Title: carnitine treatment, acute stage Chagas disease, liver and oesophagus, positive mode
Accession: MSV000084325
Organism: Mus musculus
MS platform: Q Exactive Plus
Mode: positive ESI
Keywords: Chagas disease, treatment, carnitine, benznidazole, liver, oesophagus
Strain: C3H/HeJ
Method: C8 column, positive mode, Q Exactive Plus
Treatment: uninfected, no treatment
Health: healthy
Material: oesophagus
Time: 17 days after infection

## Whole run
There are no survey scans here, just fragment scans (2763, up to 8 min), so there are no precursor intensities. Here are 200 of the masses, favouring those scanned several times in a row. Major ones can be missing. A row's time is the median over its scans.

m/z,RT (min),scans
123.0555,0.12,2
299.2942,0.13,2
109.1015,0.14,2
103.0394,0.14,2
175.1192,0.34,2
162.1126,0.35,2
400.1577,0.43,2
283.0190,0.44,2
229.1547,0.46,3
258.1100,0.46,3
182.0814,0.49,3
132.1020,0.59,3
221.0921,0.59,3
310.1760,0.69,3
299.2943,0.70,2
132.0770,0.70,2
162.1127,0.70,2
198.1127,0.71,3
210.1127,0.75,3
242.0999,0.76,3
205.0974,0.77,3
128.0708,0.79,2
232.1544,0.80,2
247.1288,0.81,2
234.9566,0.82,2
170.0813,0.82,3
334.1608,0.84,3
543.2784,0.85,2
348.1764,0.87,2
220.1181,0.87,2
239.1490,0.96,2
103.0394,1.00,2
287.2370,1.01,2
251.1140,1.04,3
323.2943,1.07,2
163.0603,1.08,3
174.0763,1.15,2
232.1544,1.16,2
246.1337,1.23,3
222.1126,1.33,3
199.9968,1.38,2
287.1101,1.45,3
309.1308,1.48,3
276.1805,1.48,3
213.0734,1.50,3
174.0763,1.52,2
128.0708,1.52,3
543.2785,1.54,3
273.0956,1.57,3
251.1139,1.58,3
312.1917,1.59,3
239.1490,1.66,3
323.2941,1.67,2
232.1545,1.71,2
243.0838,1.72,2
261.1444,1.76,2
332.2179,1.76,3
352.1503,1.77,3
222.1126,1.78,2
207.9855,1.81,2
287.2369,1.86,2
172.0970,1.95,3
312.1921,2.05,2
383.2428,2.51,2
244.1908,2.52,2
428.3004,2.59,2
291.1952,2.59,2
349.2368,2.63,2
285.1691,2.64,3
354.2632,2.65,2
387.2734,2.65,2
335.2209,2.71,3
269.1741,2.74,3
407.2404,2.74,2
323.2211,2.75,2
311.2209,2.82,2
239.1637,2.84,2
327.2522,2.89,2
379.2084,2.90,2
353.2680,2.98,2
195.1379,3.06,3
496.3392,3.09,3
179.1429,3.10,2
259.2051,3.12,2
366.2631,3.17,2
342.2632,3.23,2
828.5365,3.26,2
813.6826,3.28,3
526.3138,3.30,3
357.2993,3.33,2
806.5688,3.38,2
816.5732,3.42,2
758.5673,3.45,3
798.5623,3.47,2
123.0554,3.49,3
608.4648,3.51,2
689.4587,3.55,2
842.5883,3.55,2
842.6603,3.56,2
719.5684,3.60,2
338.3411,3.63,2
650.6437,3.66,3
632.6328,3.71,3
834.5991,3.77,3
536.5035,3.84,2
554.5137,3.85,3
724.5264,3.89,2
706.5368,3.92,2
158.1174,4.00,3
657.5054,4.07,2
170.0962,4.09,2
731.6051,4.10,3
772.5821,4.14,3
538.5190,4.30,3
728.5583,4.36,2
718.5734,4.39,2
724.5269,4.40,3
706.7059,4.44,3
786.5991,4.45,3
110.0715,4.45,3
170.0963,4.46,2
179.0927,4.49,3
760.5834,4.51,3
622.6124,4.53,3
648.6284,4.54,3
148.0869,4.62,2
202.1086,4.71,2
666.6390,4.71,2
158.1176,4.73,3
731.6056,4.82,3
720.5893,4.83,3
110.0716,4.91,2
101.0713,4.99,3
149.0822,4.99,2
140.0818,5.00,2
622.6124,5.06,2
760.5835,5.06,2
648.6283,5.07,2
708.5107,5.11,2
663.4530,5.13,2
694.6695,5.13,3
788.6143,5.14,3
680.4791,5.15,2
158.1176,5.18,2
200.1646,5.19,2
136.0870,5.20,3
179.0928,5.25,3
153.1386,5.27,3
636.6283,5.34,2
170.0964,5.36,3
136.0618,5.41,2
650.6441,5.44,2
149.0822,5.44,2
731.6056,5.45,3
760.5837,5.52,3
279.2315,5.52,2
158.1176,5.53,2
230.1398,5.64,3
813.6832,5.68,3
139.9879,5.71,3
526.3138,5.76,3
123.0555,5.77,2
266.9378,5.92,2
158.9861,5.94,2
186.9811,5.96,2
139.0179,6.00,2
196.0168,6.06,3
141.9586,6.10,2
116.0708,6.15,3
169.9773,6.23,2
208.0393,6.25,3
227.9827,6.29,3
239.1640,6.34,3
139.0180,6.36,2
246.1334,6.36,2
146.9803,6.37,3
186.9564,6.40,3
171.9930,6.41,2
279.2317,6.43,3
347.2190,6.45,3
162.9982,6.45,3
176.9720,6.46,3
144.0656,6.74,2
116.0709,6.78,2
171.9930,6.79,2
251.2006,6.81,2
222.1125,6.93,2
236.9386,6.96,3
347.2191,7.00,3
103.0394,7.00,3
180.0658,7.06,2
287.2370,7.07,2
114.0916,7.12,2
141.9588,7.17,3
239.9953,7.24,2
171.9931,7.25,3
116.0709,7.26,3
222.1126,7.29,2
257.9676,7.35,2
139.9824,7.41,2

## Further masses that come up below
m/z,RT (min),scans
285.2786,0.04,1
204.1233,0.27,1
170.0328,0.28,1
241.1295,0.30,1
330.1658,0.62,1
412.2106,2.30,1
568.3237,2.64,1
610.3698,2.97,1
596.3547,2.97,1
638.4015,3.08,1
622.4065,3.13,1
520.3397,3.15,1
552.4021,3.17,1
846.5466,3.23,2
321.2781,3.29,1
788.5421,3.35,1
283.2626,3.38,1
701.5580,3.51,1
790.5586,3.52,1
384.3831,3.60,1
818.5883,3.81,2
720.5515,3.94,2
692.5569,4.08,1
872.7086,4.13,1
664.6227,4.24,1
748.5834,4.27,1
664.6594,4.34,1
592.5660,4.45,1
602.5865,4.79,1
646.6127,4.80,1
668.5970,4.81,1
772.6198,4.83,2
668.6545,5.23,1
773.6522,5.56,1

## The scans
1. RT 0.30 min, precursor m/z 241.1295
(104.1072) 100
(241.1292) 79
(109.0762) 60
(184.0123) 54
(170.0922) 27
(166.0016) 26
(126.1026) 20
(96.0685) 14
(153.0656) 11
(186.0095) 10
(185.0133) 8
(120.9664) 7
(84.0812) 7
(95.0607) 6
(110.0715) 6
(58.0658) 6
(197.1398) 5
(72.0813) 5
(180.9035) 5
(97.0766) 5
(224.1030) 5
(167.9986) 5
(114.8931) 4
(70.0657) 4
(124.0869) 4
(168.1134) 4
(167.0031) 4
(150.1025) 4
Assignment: [M+H]+ of C10H16N4O3, probably Anserine, Cn1cncc1CC(NC(=O)CCN)C(=O)O. (p = 0.84). Class: Peptidomimetics.
Fragment ions: 241.1292 = precursor; 224.1030 = C10H14N3O3+ loss of NH3; 197.1398 = C9H17N4O+ loss of CO2; 170.0922 = C7H12N3O2+ (*NC(Cc1cncn1C)C(=O)O); 168.1134 = C8H14N3O+ loss of C2H3NO2; 153.0656 = C7H9N2O2+ (*C(Cc1cncn1C)C(=O)O); 126.1026 = C6H12N3+; 124.0869 = C6H10N3+; 110.0715 = C5H8N3+ histidine immonium; 109.0762 = C6H9N2+; 104.1072 = C5H14NO+; 97.0766 = C5H9N2+ (*Cc1cncn1C); 95.0607 = C5H7N2+ (*Cc1cncn1C); 84.0812 = C5H10N+; 72.0813 = C4H10N+; 70.0657 = C4H8N+; 58.0658 = C3H8N+
Possible structures for C10H16N4O3 [M+H]+ (probability): Anserine, Cn1cncc1CC(NC(=O)CCN)C(=O)O 0.84; Balenine, Cn1cnc(CC(NC(=O)CCN)C(=O)O)c1 0.03; not listed 0.13

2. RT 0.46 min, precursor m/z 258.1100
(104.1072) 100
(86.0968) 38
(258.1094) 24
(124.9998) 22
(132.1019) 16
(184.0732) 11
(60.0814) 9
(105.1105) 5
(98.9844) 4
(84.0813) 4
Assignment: C8H20NO6P, seen as [M+H]+. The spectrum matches Glycero-3-phosphocholine, C[N+](C)(C)CCOP(=O)([O-])OCC(O)CO (MSI level 2).
Fragment ions: 258.1094 = precursor; 184.0732 = C5H15NO4P+ loss of C3H6O2; 124.9998 = C2H6O4P+; 104.1072 = C5H14NO+; 98.9844 = H4O4P+; 86.0968 = C5H12N+; 60.0814 = C3H10N+

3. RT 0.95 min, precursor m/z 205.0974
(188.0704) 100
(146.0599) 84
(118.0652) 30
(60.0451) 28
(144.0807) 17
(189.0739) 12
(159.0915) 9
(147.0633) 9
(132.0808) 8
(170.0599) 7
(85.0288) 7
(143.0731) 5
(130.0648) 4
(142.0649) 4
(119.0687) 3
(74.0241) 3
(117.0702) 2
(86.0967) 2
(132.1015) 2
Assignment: Level 2: Tryptophan | C11H12N2O2 | [M+H]+ | NC(Cc1c[nH]c2ccccc12)C(=O)O The spectrum does not separate it from O=C(O)CNCc1c[nH]c2ccccc12.
Fragment ions: 188.0704 = C11H10NO2+ loss of NH3; 170.0599 = C11H8NO+ loss of H2O + NH3; 159.0915 = C10H11N2+ loss of CH2O2; 146.0599 = C9H8NO+ loss of C2H5NO; 144.0807 = C10H10N+ loss of CH3NO2; 142.0649 = C10H8N+ loss of CH5NO2; 132.0808 = C9H10N+ loss of C2H3NO2; 130.0648 = C9H8N+ loss of C2H5NO2; 118.0652 = C8H8N+ loss of C3H5NO2; 117.0702 = C9H9+ loss of C2H4N2O2; 74.0241 = C2H4NO2+

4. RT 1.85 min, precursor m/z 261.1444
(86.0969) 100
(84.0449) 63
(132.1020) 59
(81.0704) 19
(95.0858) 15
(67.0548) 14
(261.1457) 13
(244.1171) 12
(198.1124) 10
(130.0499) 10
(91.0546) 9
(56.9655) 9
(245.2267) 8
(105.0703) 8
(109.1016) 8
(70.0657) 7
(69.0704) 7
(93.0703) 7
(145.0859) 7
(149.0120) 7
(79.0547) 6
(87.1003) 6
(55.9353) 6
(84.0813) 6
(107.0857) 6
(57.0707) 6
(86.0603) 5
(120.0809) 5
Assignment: C11H20N2O5, [M+H]+: gamma-Glutamylleucine or an isomer (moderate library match). CC(C)CC(NC(=O)CCC(N)C(=O)O)C(=O)O.
Fragment ions: 261.1457 = precursor; 198.1124 = C10H16NO3+ loss of CH5NO2; 132.1020 = C6H14NO2+; 130.0499 = C5H8NO3+; 86.0969 = C5H12N+; 86.0603 = C4H8NO+; 84.0449 = C4H6NO+

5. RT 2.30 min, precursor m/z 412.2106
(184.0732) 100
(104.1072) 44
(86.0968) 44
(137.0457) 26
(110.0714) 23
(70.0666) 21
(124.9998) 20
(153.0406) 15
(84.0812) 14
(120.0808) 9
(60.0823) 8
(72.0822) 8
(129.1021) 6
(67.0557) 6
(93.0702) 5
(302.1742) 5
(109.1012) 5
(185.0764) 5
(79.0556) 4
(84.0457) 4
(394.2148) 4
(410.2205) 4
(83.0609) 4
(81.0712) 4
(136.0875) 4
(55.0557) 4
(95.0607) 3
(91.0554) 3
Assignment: Tentatively the lipid LPC 9:1;O (C17H34NO8P, [M+H]+). (p = 0.69).
Fragment ions: 302.1742 = C11H29NO6P+; 184.0732 = C5H15NO4P+; 137.0457 = C4H9O5+; 124.9998 = C2H6O4P+; 120.0808 = C8H10N+; 109.1012 = C8H13+; 104.1072 = C5H14NO+; 93.0702 = C7H9+; 86.0968 = C5H12N+; 84.0812 = C5H10N+

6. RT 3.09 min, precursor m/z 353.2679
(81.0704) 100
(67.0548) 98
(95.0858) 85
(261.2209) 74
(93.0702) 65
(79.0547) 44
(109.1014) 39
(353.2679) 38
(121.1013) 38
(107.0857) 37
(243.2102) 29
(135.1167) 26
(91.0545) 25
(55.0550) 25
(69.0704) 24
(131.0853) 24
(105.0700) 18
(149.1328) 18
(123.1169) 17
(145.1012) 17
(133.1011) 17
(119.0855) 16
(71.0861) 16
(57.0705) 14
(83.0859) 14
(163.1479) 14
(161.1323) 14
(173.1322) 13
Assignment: [M+H]+ of MG 18:3, C21H36O4. (p = 0.93).
Fragment ions: 353.2679 = precursor; 261.2209 = C18H29O+ loss of C3H8O3; 243.2102 = C18H27+; 173.1322 = C13H17+; 163.1479 = C12H19+; 161.1323 = C12H17+; 149.1328 = C11H17+; 145.1012 = C11H13+; 135.1167 = C10H15+; 133.1011 = C10H13+; 131.0853 = C10H11+; 123.1169 = C9H15+; 119.0855 = C9H11+; 109.1014 = C8H13+; 107.0857 = C8H11+; 105.0700 = C8H9+; 95.0858 = C7H11+; 93.0702 = C7H9+; 91.0545 = C7H7+; 83.0859 = C6H11+; 81.0704 = C6H9+; 79.0547 = C6H7+; 71.0861 = C5H11+; 69.0704 = C5H9+; 67.0548 = C5H7+; 57.0705 = C4H9+; 55.0550 = C4H7+

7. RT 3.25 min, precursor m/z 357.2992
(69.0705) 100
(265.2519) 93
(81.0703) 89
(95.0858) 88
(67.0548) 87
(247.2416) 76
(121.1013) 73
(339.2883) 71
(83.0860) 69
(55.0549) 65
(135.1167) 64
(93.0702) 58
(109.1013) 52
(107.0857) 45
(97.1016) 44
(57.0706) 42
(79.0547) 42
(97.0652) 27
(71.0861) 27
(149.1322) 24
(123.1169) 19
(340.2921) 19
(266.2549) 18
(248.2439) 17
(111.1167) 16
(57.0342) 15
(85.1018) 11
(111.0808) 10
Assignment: [M+H]+ of MG 18:1, C21H40O4. (p = 0.96).
Fragment ions: 247.2416 = C18H31+; 149.1322 = C11H17+; 135.1167 = C10H15+; 123.1169 = C9H15+; 111.1167 = C8H15+; 111.0808 = C7H11O+; 109.1013 = C8H13+; 107.0857 = C8H11+; 97.1016 = C7H13+; 97.0652 = C6H9O+; 95.0858 = C7H11+; 93.0702 = C7H9+; 85.1018 = C6H13+; 83.0860 = C6H11+; 81.0703 = C6H9+; 79.0547 = C6H7+; 71.0861 = C5H11+; 69.0705 = C5H9+; 67.0548 = C5H7+; 57.0706 = C4H9+; 57.0342 = C3H5O+; 55.0549 = C4H7+

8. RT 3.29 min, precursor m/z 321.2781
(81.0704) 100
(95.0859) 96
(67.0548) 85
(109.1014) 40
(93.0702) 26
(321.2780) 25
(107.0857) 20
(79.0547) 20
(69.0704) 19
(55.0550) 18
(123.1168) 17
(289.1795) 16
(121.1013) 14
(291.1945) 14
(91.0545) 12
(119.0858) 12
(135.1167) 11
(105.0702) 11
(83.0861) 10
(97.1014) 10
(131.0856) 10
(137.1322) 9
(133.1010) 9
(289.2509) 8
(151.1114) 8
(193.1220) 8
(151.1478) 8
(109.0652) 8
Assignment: Appears at about the same time as scan 7, and the two masses fit one molecule, C21H40O4, as [M+H]+ there and [M+H-2H2O]+ here. Without that clue: Tentatively the lipid FA 20:2;O methyl ester (C21H38O3, [M+H-H2O]+). (p = 0.82).
Fragment ions: 321.2780 = precursor; 193.1220 = C12H17O2+; 151.1478 = C11H19+; 151.1114 = C10H15O+; 137.1322 = C10H17+; 135.1167 = C10H15+; 133.1010 = C10H13+; 131.0856 = C10H11+; 123.1168 = C9H15+; 119.0858 = C9H11+; 109.1014 = C8H13+; 109.0652 = C7H9O+; 107.0857 = C8H11+; 105.0702 = C8H9+; 97.1014 = C7H13+; 95.0859 = C7H11+; 93.0702 = C7H9+; 91.0545 = C7H7+; 83.0861 = C6H11+; 81.0704 = C6H9+; 79.0547 = C6H7+; 69.0704 = C5H9+; 67.0548 = C5H7+; 55.0550 = C4H7+

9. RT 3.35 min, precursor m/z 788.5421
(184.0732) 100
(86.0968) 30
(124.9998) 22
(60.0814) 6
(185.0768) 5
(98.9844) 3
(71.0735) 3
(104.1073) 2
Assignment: Probably PS 36:2, C42H78NO10P, as [M+H]+. (p = 0.85).
Fragment ions: 184.0732 = C5H15NO4P+; 124.9998 = C2H6O4P+; 86.0968 = C5H12N+; 60.0814 = C3H10N+

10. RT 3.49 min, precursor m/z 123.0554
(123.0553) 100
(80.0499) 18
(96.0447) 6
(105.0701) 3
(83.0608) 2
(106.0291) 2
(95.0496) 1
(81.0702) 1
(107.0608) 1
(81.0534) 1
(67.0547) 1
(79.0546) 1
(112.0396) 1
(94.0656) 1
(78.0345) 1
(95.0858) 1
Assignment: [M+H]+ of C6H6N2O; a weak lead is Nicotinamide, NC(=O)c1cccnc1 or something close to it. (p = 0.66). Class: Pyridines and derivatives.
Fragment ions: 123.0553 = precursor; 106.0291 = C6H4NO+ loss of NH3; 96.0447 = C5H6NO+ loss of HCN; 80.0499 = C5H6N+ loss of HNCO; 67.0547 = C5H7+ loss of CN2O
Possible structures for C6H6N2O [M+H]+ (probability): Nicotinamide, NC(=O)c1cccnc1 0.44; not listed 0.56

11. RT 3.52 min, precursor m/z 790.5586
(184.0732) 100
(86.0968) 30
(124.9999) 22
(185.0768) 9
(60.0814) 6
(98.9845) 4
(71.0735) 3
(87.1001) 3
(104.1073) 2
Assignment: Tentatively the lipid PC 34:2;O2 (C42H80NO10P, [M+H]+). (p = 0.64).
Fragment ions: 184.0732 = C5H15NO4P+; 124.9999 = C2H6O4P+; 86.0968 = C5H12N+; 60.0814 = C3H10N+

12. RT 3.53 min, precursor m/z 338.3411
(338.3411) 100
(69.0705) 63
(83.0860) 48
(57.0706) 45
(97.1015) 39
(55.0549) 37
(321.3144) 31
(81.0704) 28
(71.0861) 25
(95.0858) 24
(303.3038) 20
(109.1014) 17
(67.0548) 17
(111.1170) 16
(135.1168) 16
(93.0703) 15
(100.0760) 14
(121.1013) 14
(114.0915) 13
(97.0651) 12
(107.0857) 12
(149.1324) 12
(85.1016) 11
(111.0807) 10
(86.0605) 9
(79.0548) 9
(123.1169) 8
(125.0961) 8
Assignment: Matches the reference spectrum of FA 22:1 amide: C22H43NO, ion [M+H]+. The chain is known only by its carbons and double bonds. Compound class: fatty acid amide.
Fragment ions: 338.3411 = precursor; 149.1324 = C11H17+; 135.1168 = C10H15+; 125.0961 = C8H13O+; 123.1169 = C9H15+; 114.0915 = C6H12NO+; 111.1170 = C8H15+; 111.0807 = C7H11O+; 109.1014 = C8H13+; 107.0857 = C8H11+; 100.0760 = C5H10NO+; 97.1015 = C7H13+; 97.0651 = C6H9O+; 95.0858 = C7H11+; 93.0703 = C7H9+; 86.0605 = C4H8NO+; 85.1016 = C6H13+; 83.0860 = C6H11+; 81.0704 = C6H9+; 79.0548 = C6H7+; 71.0861 = C5H11+; 69.0705 = C5H9+; 67.0548 = C5H7+; 57.0706 = C4H9+; 55.0549 = C4H7+

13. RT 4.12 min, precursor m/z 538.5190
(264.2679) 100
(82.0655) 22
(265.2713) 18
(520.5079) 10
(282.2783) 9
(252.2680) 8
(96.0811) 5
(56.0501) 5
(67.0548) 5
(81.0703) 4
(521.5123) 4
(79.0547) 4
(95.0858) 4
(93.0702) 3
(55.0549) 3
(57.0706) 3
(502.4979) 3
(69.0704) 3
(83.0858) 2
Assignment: ceramide; Cer 18:1;O2/16:0; C34H67NO3; [M+H]+. Double-bond positions are not determined.
Fragment ions: 520.5079 = C34H66NO2+ loss of H2O; 96.0811 = C6H10N+; 82.0655 = C5H8N+; 81.0703 = C6H9+; 79.0547 = C6H7+; 67.0548 = C5H7+; 56.0501 = C3H6N+

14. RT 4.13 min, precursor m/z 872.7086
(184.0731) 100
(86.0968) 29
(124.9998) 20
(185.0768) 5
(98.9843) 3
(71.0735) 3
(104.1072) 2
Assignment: Level 3: PC 42:1 | C50H98NO8P | [M+H]+.
Fragment ions: 184.0731 = C5H15NO4P+; 124.9998 = C2H6O4P+; 86.0968 = C5H12N+

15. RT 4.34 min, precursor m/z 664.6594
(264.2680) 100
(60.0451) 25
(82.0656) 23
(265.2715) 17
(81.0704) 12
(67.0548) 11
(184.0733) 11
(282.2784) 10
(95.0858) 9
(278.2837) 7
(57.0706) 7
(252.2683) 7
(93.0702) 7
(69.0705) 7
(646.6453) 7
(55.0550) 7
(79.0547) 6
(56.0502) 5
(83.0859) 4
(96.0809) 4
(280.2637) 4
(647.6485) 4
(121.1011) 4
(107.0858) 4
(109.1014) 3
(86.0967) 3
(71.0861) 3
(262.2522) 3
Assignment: Fragments are those of a ceramide. Mass fits Cer 18:1;O2/25:0, C43H85NO3, as [M+H]+. Double-bond positions are not determined.
Fragment ions: 278.2837 = C19H36N+; 264.2680 = C18H34N+; 252.2683 = C17H34N+; 96.0809 = C6H10N+; 95.0858 = C7H11+; 93.0702 = C7H9+; 83.0859 = C6H11+; 82.0656 = C5H8N+; 81.0704 = C6H9+; 79.0547 = C6H7+; 69.0705 = C5H9+; 67.0548 = C5H7+; 60.0451 = C2H6NO+; 57.0706 = C4H9+; 56.0502 = C3H6N+; 55.0550 = C4H7+

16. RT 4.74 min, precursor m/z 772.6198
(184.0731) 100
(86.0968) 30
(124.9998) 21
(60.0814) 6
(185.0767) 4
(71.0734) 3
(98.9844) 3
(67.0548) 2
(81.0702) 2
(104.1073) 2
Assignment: Level 3: PC O-36:2 | C44H86NO7P | [M+H]+. Sum composition; the individual chains are not resolved.
Fragment ions: 184.0731 = C5H15NO4P+; 124.9998 = C2H6O4P+; 86.0968 = C5H12N+; 60.0814 = C3H10N+

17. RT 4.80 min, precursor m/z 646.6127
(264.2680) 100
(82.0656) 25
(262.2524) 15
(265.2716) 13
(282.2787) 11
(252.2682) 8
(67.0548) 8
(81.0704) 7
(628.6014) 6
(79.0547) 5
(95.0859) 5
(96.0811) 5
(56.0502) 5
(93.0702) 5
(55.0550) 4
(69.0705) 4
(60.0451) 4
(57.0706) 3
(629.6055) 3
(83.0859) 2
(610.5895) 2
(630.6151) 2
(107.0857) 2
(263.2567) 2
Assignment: [M+H]+ of Cer 18:1;O2/24:2, C42H79NO3 (rule-based lipid annotation).
Fragment ions: 628.6014 = C42H78NO2+ loss of H2O; 282.2787 = C18H36NO+; 264.2680 = C18H34N+; 262.2524 = C18H32N+; 252.2682 = C17H34N+; 96.0811 = C6H10N+; 95.0859 = C7H11+; 93.0702 = C7H9+; 82.0656 = C5H8N+; 81.0704 = C6H9+; 79.0547 = C6H7+; 69.0705 = C5H9+; 67.0548 = C5H7+; 56.0502 = C3H6N+; 55.0550 = C4H7+

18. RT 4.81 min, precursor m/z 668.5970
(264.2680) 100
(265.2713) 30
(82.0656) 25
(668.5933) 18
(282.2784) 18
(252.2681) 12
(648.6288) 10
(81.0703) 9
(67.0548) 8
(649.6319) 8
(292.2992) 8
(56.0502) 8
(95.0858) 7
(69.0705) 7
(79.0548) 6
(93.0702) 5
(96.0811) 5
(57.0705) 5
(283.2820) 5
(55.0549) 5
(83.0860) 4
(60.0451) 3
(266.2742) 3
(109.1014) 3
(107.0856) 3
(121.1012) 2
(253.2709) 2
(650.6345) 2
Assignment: Comes out with scan 17, and together they fit one molecule, C42H79NO3, as [M+H]+ there and [M+Na]+ here. Probably Cer 42:3;O2, C42H79NO3, as [M+Na]+. Another ion of the same compound would help confirm this. (p = 0.87).
Fragment ions: 668.5933 = precursor; 292.2992 = C18H39NNa+; 252.2681 = C17H34N+; 96.0811 = C6H10N+; 95.0858 = C7H11+; 93.0702 = C7H9+; 82.0656 = C5H8N+; 81.0703 = C6H9+; 79.0548 = C6H7+; 69.0705 = C5H9+; 67.0548 = C5H7+; 57.0705 = C4H9+; 56.0502 = C3H6N+; 55.0549 = C4H7+

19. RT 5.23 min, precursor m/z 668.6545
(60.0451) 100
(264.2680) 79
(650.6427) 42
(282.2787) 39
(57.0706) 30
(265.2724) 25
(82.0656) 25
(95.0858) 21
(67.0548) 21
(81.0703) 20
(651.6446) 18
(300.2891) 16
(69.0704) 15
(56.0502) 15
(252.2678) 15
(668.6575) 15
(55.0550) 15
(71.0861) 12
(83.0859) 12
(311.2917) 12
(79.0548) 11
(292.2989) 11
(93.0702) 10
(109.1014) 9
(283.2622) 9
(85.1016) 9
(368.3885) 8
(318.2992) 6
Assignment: Probably Cer 42:0;O3, C42H85NO4, as [M+H]+. (p = 0.72).
Fragment ions: 668.6575 = precursor; 368.3885 = C24H50NO+; 300.2891 = C18H38NO2+; 282.2787 = C18H36NO+; 264.2680 = C18H34N+; 109.1014 = C8H13+; 95.0858 = C7H11+; 93.0702 = C7H9+; 85.1016 = C6H13+; 83.0859 = C6H11+; 82.0656 = C5H8N+; 81.0703 = C6H9+; 79.0548 = C6H7+; 71.0861 = C5H11+; 69.0704 = C5H9+; 67.0548 = C5H7+; 60.0451 = C2H6NO+; 57.0706 = C4H9+; 56.0502 = C3H6N+; 55.0550 = C4H7+

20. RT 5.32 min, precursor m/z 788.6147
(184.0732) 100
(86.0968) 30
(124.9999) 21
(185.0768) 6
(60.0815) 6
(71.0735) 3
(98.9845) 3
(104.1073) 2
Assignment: Lipid: PC 36:1 (C44H86NO8P, [M+H]+). Only the total of carbons and double bonds is known.
Fragment ions: 184.0732 = C5H15NO4P+; 124.9999 = C2H6O4P+; 86.0968 = C5H12N+; 60.0815 = C3H10N+

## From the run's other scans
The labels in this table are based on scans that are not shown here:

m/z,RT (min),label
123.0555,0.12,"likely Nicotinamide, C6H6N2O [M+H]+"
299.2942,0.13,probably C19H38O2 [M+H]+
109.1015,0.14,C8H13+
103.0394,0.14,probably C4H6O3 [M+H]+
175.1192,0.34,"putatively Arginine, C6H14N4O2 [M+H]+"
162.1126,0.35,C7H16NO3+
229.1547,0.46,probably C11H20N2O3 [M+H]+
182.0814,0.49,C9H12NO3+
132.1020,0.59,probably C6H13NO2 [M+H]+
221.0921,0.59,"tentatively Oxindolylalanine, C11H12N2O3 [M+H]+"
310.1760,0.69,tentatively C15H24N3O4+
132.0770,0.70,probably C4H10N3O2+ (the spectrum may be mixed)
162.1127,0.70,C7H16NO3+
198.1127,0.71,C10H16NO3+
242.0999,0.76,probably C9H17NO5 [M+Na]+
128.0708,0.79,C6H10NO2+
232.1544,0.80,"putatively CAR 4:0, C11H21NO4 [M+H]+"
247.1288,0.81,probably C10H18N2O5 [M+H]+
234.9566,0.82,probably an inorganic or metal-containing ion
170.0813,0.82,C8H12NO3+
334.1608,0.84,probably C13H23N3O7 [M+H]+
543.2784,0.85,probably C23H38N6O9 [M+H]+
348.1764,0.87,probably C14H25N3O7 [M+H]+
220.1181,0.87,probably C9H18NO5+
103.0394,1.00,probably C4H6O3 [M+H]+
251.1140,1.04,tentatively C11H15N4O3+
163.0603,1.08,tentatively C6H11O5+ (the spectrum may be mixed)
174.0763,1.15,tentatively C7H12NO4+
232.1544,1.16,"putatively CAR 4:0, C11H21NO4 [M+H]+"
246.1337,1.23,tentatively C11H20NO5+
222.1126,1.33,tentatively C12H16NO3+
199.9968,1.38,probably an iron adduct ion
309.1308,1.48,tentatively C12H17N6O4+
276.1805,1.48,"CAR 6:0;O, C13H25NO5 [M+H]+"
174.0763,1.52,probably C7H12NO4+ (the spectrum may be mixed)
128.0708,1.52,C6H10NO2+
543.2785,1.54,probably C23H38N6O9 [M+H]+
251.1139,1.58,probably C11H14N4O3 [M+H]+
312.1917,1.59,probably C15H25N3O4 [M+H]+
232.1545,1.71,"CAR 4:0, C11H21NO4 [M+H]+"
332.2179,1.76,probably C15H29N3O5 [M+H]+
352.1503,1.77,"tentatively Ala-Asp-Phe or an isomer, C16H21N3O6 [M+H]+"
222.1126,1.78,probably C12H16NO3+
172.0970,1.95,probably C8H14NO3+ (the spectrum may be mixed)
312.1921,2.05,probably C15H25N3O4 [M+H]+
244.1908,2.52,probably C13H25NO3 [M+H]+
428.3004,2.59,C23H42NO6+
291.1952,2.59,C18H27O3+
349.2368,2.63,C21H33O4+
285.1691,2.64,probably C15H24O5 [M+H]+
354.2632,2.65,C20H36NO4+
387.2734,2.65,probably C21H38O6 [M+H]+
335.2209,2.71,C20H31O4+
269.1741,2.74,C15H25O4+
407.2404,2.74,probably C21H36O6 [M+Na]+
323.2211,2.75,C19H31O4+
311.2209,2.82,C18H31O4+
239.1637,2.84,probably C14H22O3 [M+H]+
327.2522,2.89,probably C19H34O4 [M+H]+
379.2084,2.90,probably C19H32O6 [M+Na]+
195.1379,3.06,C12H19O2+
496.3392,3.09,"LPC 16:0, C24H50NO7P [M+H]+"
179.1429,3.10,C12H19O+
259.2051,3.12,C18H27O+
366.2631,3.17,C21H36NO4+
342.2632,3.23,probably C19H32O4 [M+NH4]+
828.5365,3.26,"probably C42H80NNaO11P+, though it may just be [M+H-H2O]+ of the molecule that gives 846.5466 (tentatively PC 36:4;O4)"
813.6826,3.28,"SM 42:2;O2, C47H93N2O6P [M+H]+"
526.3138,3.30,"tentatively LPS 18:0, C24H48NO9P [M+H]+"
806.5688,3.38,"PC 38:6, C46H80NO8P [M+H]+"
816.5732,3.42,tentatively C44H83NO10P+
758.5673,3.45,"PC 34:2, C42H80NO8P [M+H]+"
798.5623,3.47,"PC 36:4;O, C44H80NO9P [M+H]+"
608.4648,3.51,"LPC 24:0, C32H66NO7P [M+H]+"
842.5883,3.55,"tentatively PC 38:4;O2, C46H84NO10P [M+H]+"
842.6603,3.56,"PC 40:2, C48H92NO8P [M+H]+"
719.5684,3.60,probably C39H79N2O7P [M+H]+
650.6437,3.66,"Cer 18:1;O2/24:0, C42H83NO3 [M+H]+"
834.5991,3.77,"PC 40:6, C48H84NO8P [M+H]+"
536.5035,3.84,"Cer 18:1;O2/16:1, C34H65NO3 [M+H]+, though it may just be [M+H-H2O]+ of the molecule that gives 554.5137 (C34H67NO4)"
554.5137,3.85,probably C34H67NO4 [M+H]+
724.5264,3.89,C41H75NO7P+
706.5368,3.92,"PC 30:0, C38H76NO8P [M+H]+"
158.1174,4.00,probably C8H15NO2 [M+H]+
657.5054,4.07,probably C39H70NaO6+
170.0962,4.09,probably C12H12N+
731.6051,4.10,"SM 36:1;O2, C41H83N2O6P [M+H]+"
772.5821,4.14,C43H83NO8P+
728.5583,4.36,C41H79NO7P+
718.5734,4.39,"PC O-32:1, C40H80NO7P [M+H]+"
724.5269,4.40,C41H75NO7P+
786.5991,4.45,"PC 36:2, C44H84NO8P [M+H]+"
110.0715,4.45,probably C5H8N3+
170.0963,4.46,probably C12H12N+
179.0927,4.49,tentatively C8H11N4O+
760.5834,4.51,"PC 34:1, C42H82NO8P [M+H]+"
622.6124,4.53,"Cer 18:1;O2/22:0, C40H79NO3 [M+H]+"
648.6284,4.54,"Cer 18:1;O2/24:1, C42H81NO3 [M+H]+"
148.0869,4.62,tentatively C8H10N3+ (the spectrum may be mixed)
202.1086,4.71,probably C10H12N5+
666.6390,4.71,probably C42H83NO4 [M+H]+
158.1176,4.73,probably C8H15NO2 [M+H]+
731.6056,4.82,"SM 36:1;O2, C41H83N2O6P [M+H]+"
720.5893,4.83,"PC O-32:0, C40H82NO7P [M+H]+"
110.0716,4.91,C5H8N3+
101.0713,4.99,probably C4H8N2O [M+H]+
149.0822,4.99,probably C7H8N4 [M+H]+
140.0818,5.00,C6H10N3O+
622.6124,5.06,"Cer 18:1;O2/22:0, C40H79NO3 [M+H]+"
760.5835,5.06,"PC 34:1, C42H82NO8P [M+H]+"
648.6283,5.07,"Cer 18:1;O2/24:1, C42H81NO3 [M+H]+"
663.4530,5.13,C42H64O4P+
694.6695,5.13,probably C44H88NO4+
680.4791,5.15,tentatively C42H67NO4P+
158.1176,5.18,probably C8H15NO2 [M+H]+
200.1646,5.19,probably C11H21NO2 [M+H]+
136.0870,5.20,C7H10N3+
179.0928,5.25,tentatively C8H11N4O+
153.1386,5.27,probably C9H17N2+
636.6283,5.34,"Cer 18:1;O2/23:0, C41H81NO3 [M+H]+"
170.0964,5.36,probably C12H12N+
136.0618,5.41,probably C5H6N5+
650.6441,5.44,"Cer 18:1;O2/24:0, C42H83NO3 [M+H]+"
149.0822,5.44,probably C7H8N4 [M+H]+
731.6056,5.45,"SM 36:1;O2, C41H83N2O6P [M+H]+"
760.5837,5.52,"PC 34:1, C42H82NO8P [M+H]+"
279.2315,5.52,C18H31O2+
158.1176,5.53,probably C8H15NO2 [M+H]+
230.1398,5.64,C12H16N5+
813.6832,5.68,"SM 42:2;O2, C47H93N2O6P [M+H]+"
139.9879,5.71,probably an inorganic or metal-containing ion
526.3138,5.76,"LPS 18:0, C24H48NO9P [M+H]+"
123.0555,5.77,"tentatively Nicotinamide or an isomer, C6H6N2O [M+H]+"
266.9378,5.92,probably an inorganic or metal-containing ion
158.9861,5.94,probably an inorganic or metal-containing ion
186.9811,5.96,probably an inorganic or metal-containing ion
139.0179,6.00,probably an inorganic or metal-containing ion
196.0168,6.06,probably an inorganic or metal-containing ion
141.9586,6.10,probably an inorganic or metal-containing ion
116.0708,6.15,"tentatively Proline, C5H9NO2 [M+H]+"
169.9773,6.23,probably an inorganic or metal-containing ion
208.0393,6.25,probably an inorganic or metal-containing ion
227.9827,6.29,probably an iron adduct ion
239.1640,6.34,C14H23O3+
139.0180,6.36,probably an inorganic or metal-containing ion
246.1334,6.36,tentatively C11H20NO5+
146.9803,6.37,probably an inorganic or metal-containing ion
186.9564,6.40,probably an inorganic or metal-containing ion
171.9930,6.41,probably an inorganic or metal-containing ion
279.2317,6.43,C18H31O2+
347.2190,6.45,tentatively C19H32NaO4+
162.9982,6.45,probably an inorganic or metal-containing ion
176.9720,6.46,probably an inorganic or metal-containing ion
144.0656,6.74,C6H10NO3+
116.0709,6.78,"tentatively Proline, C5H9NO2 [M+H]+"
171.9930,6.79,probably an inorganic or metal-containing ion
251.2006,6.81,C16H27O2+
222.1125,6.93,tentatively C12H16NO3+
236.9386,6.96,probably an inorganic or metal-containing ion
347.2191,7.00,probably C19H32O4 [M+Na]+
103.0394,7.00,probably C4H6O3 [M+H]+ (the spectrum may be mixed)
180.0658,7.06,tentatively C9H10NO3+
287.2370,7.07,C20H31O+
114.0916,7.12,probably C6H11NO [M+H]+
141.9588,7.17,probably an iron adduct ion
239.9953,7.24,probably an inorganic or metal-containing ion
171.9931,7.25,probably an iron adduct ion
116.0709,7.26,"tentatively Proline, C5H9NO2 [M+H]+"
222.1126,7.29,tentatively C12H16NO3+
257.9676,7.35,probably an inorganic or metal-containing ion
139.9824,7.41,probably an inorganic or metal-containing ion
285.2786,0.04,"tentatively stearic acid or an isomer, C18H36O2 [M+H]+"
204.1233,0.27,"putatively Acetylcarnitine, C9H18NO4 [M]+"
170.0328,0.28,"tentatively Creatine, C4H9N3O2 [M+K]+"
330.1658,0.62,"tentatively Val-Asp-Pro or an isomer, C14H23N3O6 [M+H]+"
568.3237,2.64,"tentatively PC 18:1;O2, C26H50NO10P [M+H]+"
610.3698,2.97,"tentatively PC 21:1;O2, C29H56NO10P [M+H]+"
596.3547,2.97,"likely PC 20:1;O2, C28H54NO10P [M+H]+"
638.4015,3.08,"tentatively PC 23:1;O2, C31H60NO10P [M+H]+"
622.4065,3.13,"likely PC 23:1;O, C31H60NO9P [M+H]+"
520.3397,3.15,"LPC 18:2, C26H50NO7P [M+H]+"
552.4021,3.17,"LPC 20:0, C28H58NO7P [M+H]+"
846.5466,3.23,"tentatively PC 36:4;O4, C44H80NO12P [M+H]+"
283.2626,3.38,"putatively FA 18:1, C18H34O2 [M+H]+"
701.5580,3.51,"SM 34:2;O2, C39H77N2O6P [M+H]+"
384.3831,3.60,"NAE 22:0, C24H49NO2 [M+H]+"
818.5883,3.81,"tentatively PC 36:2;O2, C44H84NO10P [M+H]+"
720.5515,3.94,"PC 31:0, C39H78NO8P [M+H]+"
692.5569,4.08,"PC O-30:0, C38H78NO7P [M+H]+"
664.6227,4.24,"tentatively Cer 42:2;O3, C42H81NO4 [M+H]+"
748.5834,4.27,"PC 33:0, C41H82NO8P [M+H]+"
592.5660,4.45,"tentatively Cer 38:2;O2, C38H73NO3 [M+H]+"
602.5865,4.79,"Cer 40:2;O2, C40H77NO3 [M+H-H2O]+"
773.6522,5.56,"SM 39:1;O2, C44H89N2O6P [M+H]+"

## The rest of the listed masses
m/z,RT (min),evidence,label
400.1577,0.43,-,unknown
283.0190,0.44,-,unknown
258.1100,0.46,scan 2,"putatively Glycero-3-phosphocholine, C8H20NO6P [M+H]+"
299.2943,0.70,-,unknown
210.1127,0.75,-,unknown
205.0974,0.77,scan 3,"putatively Tryptophan or an isomer, C11H12N2O2 [M+H]+"
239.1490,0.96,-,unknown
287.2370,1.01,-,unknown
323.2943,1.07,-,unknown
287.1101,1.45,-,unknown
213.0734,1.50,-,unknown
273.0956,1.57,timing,probably [M+Na]+ of the molecule that gives 251.1139 (C11H14N4O3)
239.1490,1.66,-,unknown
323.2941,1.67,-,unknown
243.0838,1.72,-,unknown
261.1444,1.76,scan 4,"tentatively gamma-Glutamylleucine or an isomer, C11H20N2O5 [M+H]+"
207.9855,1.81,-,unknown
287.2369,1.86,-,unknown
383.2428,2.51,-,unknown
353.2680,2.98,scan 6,"MG 18:3, C21H36O4 [M+H]+"
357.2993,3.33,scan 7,"MG 18:1, C21H40O4 [M+H]+"
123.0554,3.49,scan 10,"tentatively Nicotinamide or an isomer, C6H6N2O [M+H]+"
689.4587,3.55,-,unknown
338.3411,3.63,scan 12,"putatively FA 22:1 amide, C22H43NO [M+H]+, usually a lab contaminant"
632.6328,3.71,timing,probably [M+H-H2O]+ of the molecule that gives 650.6437 (Cer 18:1;O2/24:0)
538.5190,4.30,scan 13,"Cer 18:1;O2/16:0, C34H67NO3 [M+H]+"
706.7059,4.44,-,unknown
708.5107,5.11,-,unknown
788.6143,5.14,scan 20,"PC 36:1, C44H86NO8P [M+H]+"
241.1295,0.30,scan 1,"likely Anserine, C10H16N4O3 [M+H]+"
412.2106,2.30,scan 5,"tentatively LPC 9:1;O, C17H34NO8P [M+H]+"
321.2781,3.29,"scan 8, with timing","tentatively FA 20:2;O methyl ester, C21H38O3 [M+H-H2O]+, though it may just be [M+H-2H2O]+ of the molecule that gives 357.2993 (MG 18:1)"
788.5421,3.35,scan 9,"likely PS 36:2, C42H78NO10P [M+H]+"
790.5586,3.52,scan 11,"tentatively PC 34:2;O2, C42H80NO10P [M+H]+"
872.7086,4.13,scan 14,"PC 42:1, C50H98NO8P [M+H]+"
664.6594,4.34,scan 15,"Cer 18:1;O2/25:0, C43H85NO3 [M+H]+"
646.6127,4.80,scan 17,"Cer 18:1;O2/24:2, C42H79NO3 [M+H]+"
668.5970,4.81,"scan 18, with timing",probably [M+Na]+ of the molecule that gives 646.6127 (Cer 18:1;O2/24:2)
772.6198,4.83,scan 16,"PC O-36:2, C44H86NO7P [M+H]+"
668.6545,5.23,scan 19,"likely Cer 42:0;O3, C42H85NO4 [M+H]+"

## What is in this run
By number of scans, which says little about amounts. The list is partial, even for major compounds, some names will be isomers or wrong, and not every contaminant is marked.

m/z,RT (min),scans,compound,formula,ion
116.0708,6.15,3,tentatively Proline,C5H9NO2,[M+H]+
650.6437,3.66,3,Cer 18:1;O2/24:0,C42H83NO3,[M+H]+
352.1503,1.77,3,tentatively Ala-Asp-Phe or an isomer,C16H21N3O6,[M+H]+
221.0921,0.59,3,tentatively Oxindolylalanine,C11H12N2O3,[M+H]+
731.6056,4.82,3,SM 36:1;O2,C41H83N2O6P,[M+H]+
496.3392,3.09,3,LPC 16:0,C24H50NO7P,[M+H]+
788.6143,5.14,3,PC 36:1,C44H86NO8P,[M+H]+
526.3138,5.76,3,LPS 18:0,C24H48NO9P,[M+H]+
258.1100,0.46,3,putatively Glycero-3-phosphocholine,C8H20NO6P,[M+H]+
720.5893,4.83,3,PC O-32:0,C40H82NO7P,[M+H]+
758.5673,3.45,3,PC 34:2,C42H80NO8P,[M+H]+
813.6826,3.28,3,SM 42:2;O2,C47H93N2O6P,[M+H]+
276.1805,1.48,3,CAR 6:0;O,C13H25NO5,[M+H]+
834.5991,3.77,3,PC 40:6,C48H84NO8P,[M+H]+
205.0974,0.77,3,putatively Tryptophan or an isomer,C11H12N2O2,[M+H]+
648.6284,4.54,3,Cer 18:1;O2/24:1,C42H81NO3,[M+H]+
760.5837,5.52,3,PC 34:1,C42H82NO8P,[M+H]+
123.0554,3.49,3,tentatively Nicotinamide or an isomer,C6H6N2O,[M+H]+
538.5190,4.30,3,Cer 18:1;O2/16:0,C34H67NO3,[M+H]+
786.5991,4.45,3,PC 36:2,C44H84NO8P,[M+H]+
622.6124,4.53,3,Cer 18:1;O2/22:0,C40H79NO3,[M+H]+
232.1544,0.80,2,putatively CAR 4:0,C11H21NO4,[M+H]+
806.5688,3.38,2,PC 38:6,C46H80NO8P,[M+H]+
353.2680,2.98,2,MG 18:3,C21H36O4,[M+H]+
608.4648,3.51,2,LPC 24:0,C32H66NO7P,[M+H]+
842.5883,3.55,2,tentatively PC 38:4;O2,C46H84NO10P,[M+H]+
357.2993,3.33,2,MG 18:1,C21H40O4,[M+H]+
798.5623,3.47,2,PC 36:4;O,C44H80NO9P,[M+H]+
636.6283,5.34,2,Cer 18:1;O2/23:0,C41H81NO3,[M+H]+
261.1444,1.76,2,tentatively gamma-Glutamylleucine or an isomer,C11H20N2O5,[M+H]+
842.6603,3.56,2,PC 40:2,C48H92NO8P,[M+H]+
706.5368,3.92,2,PC 30:0,C38H76NO8P,[M+H]+
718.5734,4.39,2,PC O-32:1,C40H80NO7P,[M+H]+
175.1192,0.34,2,putatively Arginine,C6H14N4O2,[M+H]+
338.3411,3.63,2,"putatively FA 22:1 amide, usually a lab contaminant",C22H43NO,[M+H]+
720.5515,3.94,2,PC 31:0,C39H78NO8P,[M+H]+
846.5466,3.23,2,tentatively PC 36:4;O4,C44H80NO12P,[M+H]+
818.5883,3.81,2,tentatively PC 36:2;O2,C44H84NO10P,[M+H]+
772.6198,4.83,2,PC O-36:2,C44H86NO7P,[M+H]+
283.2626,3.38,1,putatively FA 18:1,C18H34O2,[M+H]+
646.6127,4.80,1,Cer 18:1;O2/24:2,C42H79NO3,[M+H]+
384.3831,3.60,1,NAE 22:0,C24H49NO2,[M+H]+
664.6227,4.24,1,tentatively Cer 42:2;O3,C42H81NO4,[M+H]+
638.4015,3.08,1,tentatively PC 23:1;O2,C31H60NO10P,[M+H]+
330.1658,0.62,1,tentatively Val-Asp-Pro or an isomer,C14H23N3O6,[M+H]+
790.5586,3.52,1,tentatively PC 34:2;O2,C42H80NO10P,[M+H]+
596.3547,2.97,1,likely PC 20:1;O2,C28H54NO10P,[M+H]+
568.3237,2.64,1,tentatively PC 18:1;O2,C26H50NO10P,[M+H]+
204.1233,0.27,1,putatively Acetylcarnitine,C9H18NO4,[M]+
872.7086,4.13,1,PC 42:1,C50H98NO8P,[M+H]+
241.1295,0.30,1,likely Anserine,C10H16N4O3,[M+H]+
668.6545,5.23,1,likely Cer 42:0;O3,C42H85NO4,[M+H]+
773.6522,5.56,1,SM 39:1;O2,C44H89N2O6P,[M+H]+
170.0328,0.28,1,tentatively Creatine,C4H9N3O2,[M+K]+
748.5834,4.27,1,PC 33:0,C41H82NO8P,[M+H]+
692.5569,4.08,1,PC O-30:0,C38H78NO7P,[M+H]+
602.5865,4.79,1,Cer 40:2;O2,C40H77NO3,[M+H-H2O]+
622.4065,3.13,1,likely PC 23:1;O,C31H60NO9P,[M+H]+
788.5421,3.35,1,likely PS 36:2,C42H78NO10P,[M+H]+
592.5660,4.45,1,tentatively Cer 38:2;O2,C38H73NO3,[M+H]+
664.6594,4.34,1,Cer 18:1;O2/25:0,C43H85NO3,[M+H]+
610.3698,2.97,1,tentatively PC 21:1;O2,C29H56NO10P,[M+H]+
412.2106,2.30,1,tentatively LPC 9:1;O,C17H34NO8P,[M+H]+
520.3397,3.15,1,LPC 18:2,C26H50NO7P,[M+H]+
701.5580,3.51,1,SM 34:2;O2,C39H77N2O6P,[M+H]+
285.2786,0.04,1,tentatively stearic acid or an isomer,C18H36O2,[M+H]+
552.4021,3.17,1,LPC 20:0,C28H58NO7P,[M+H]+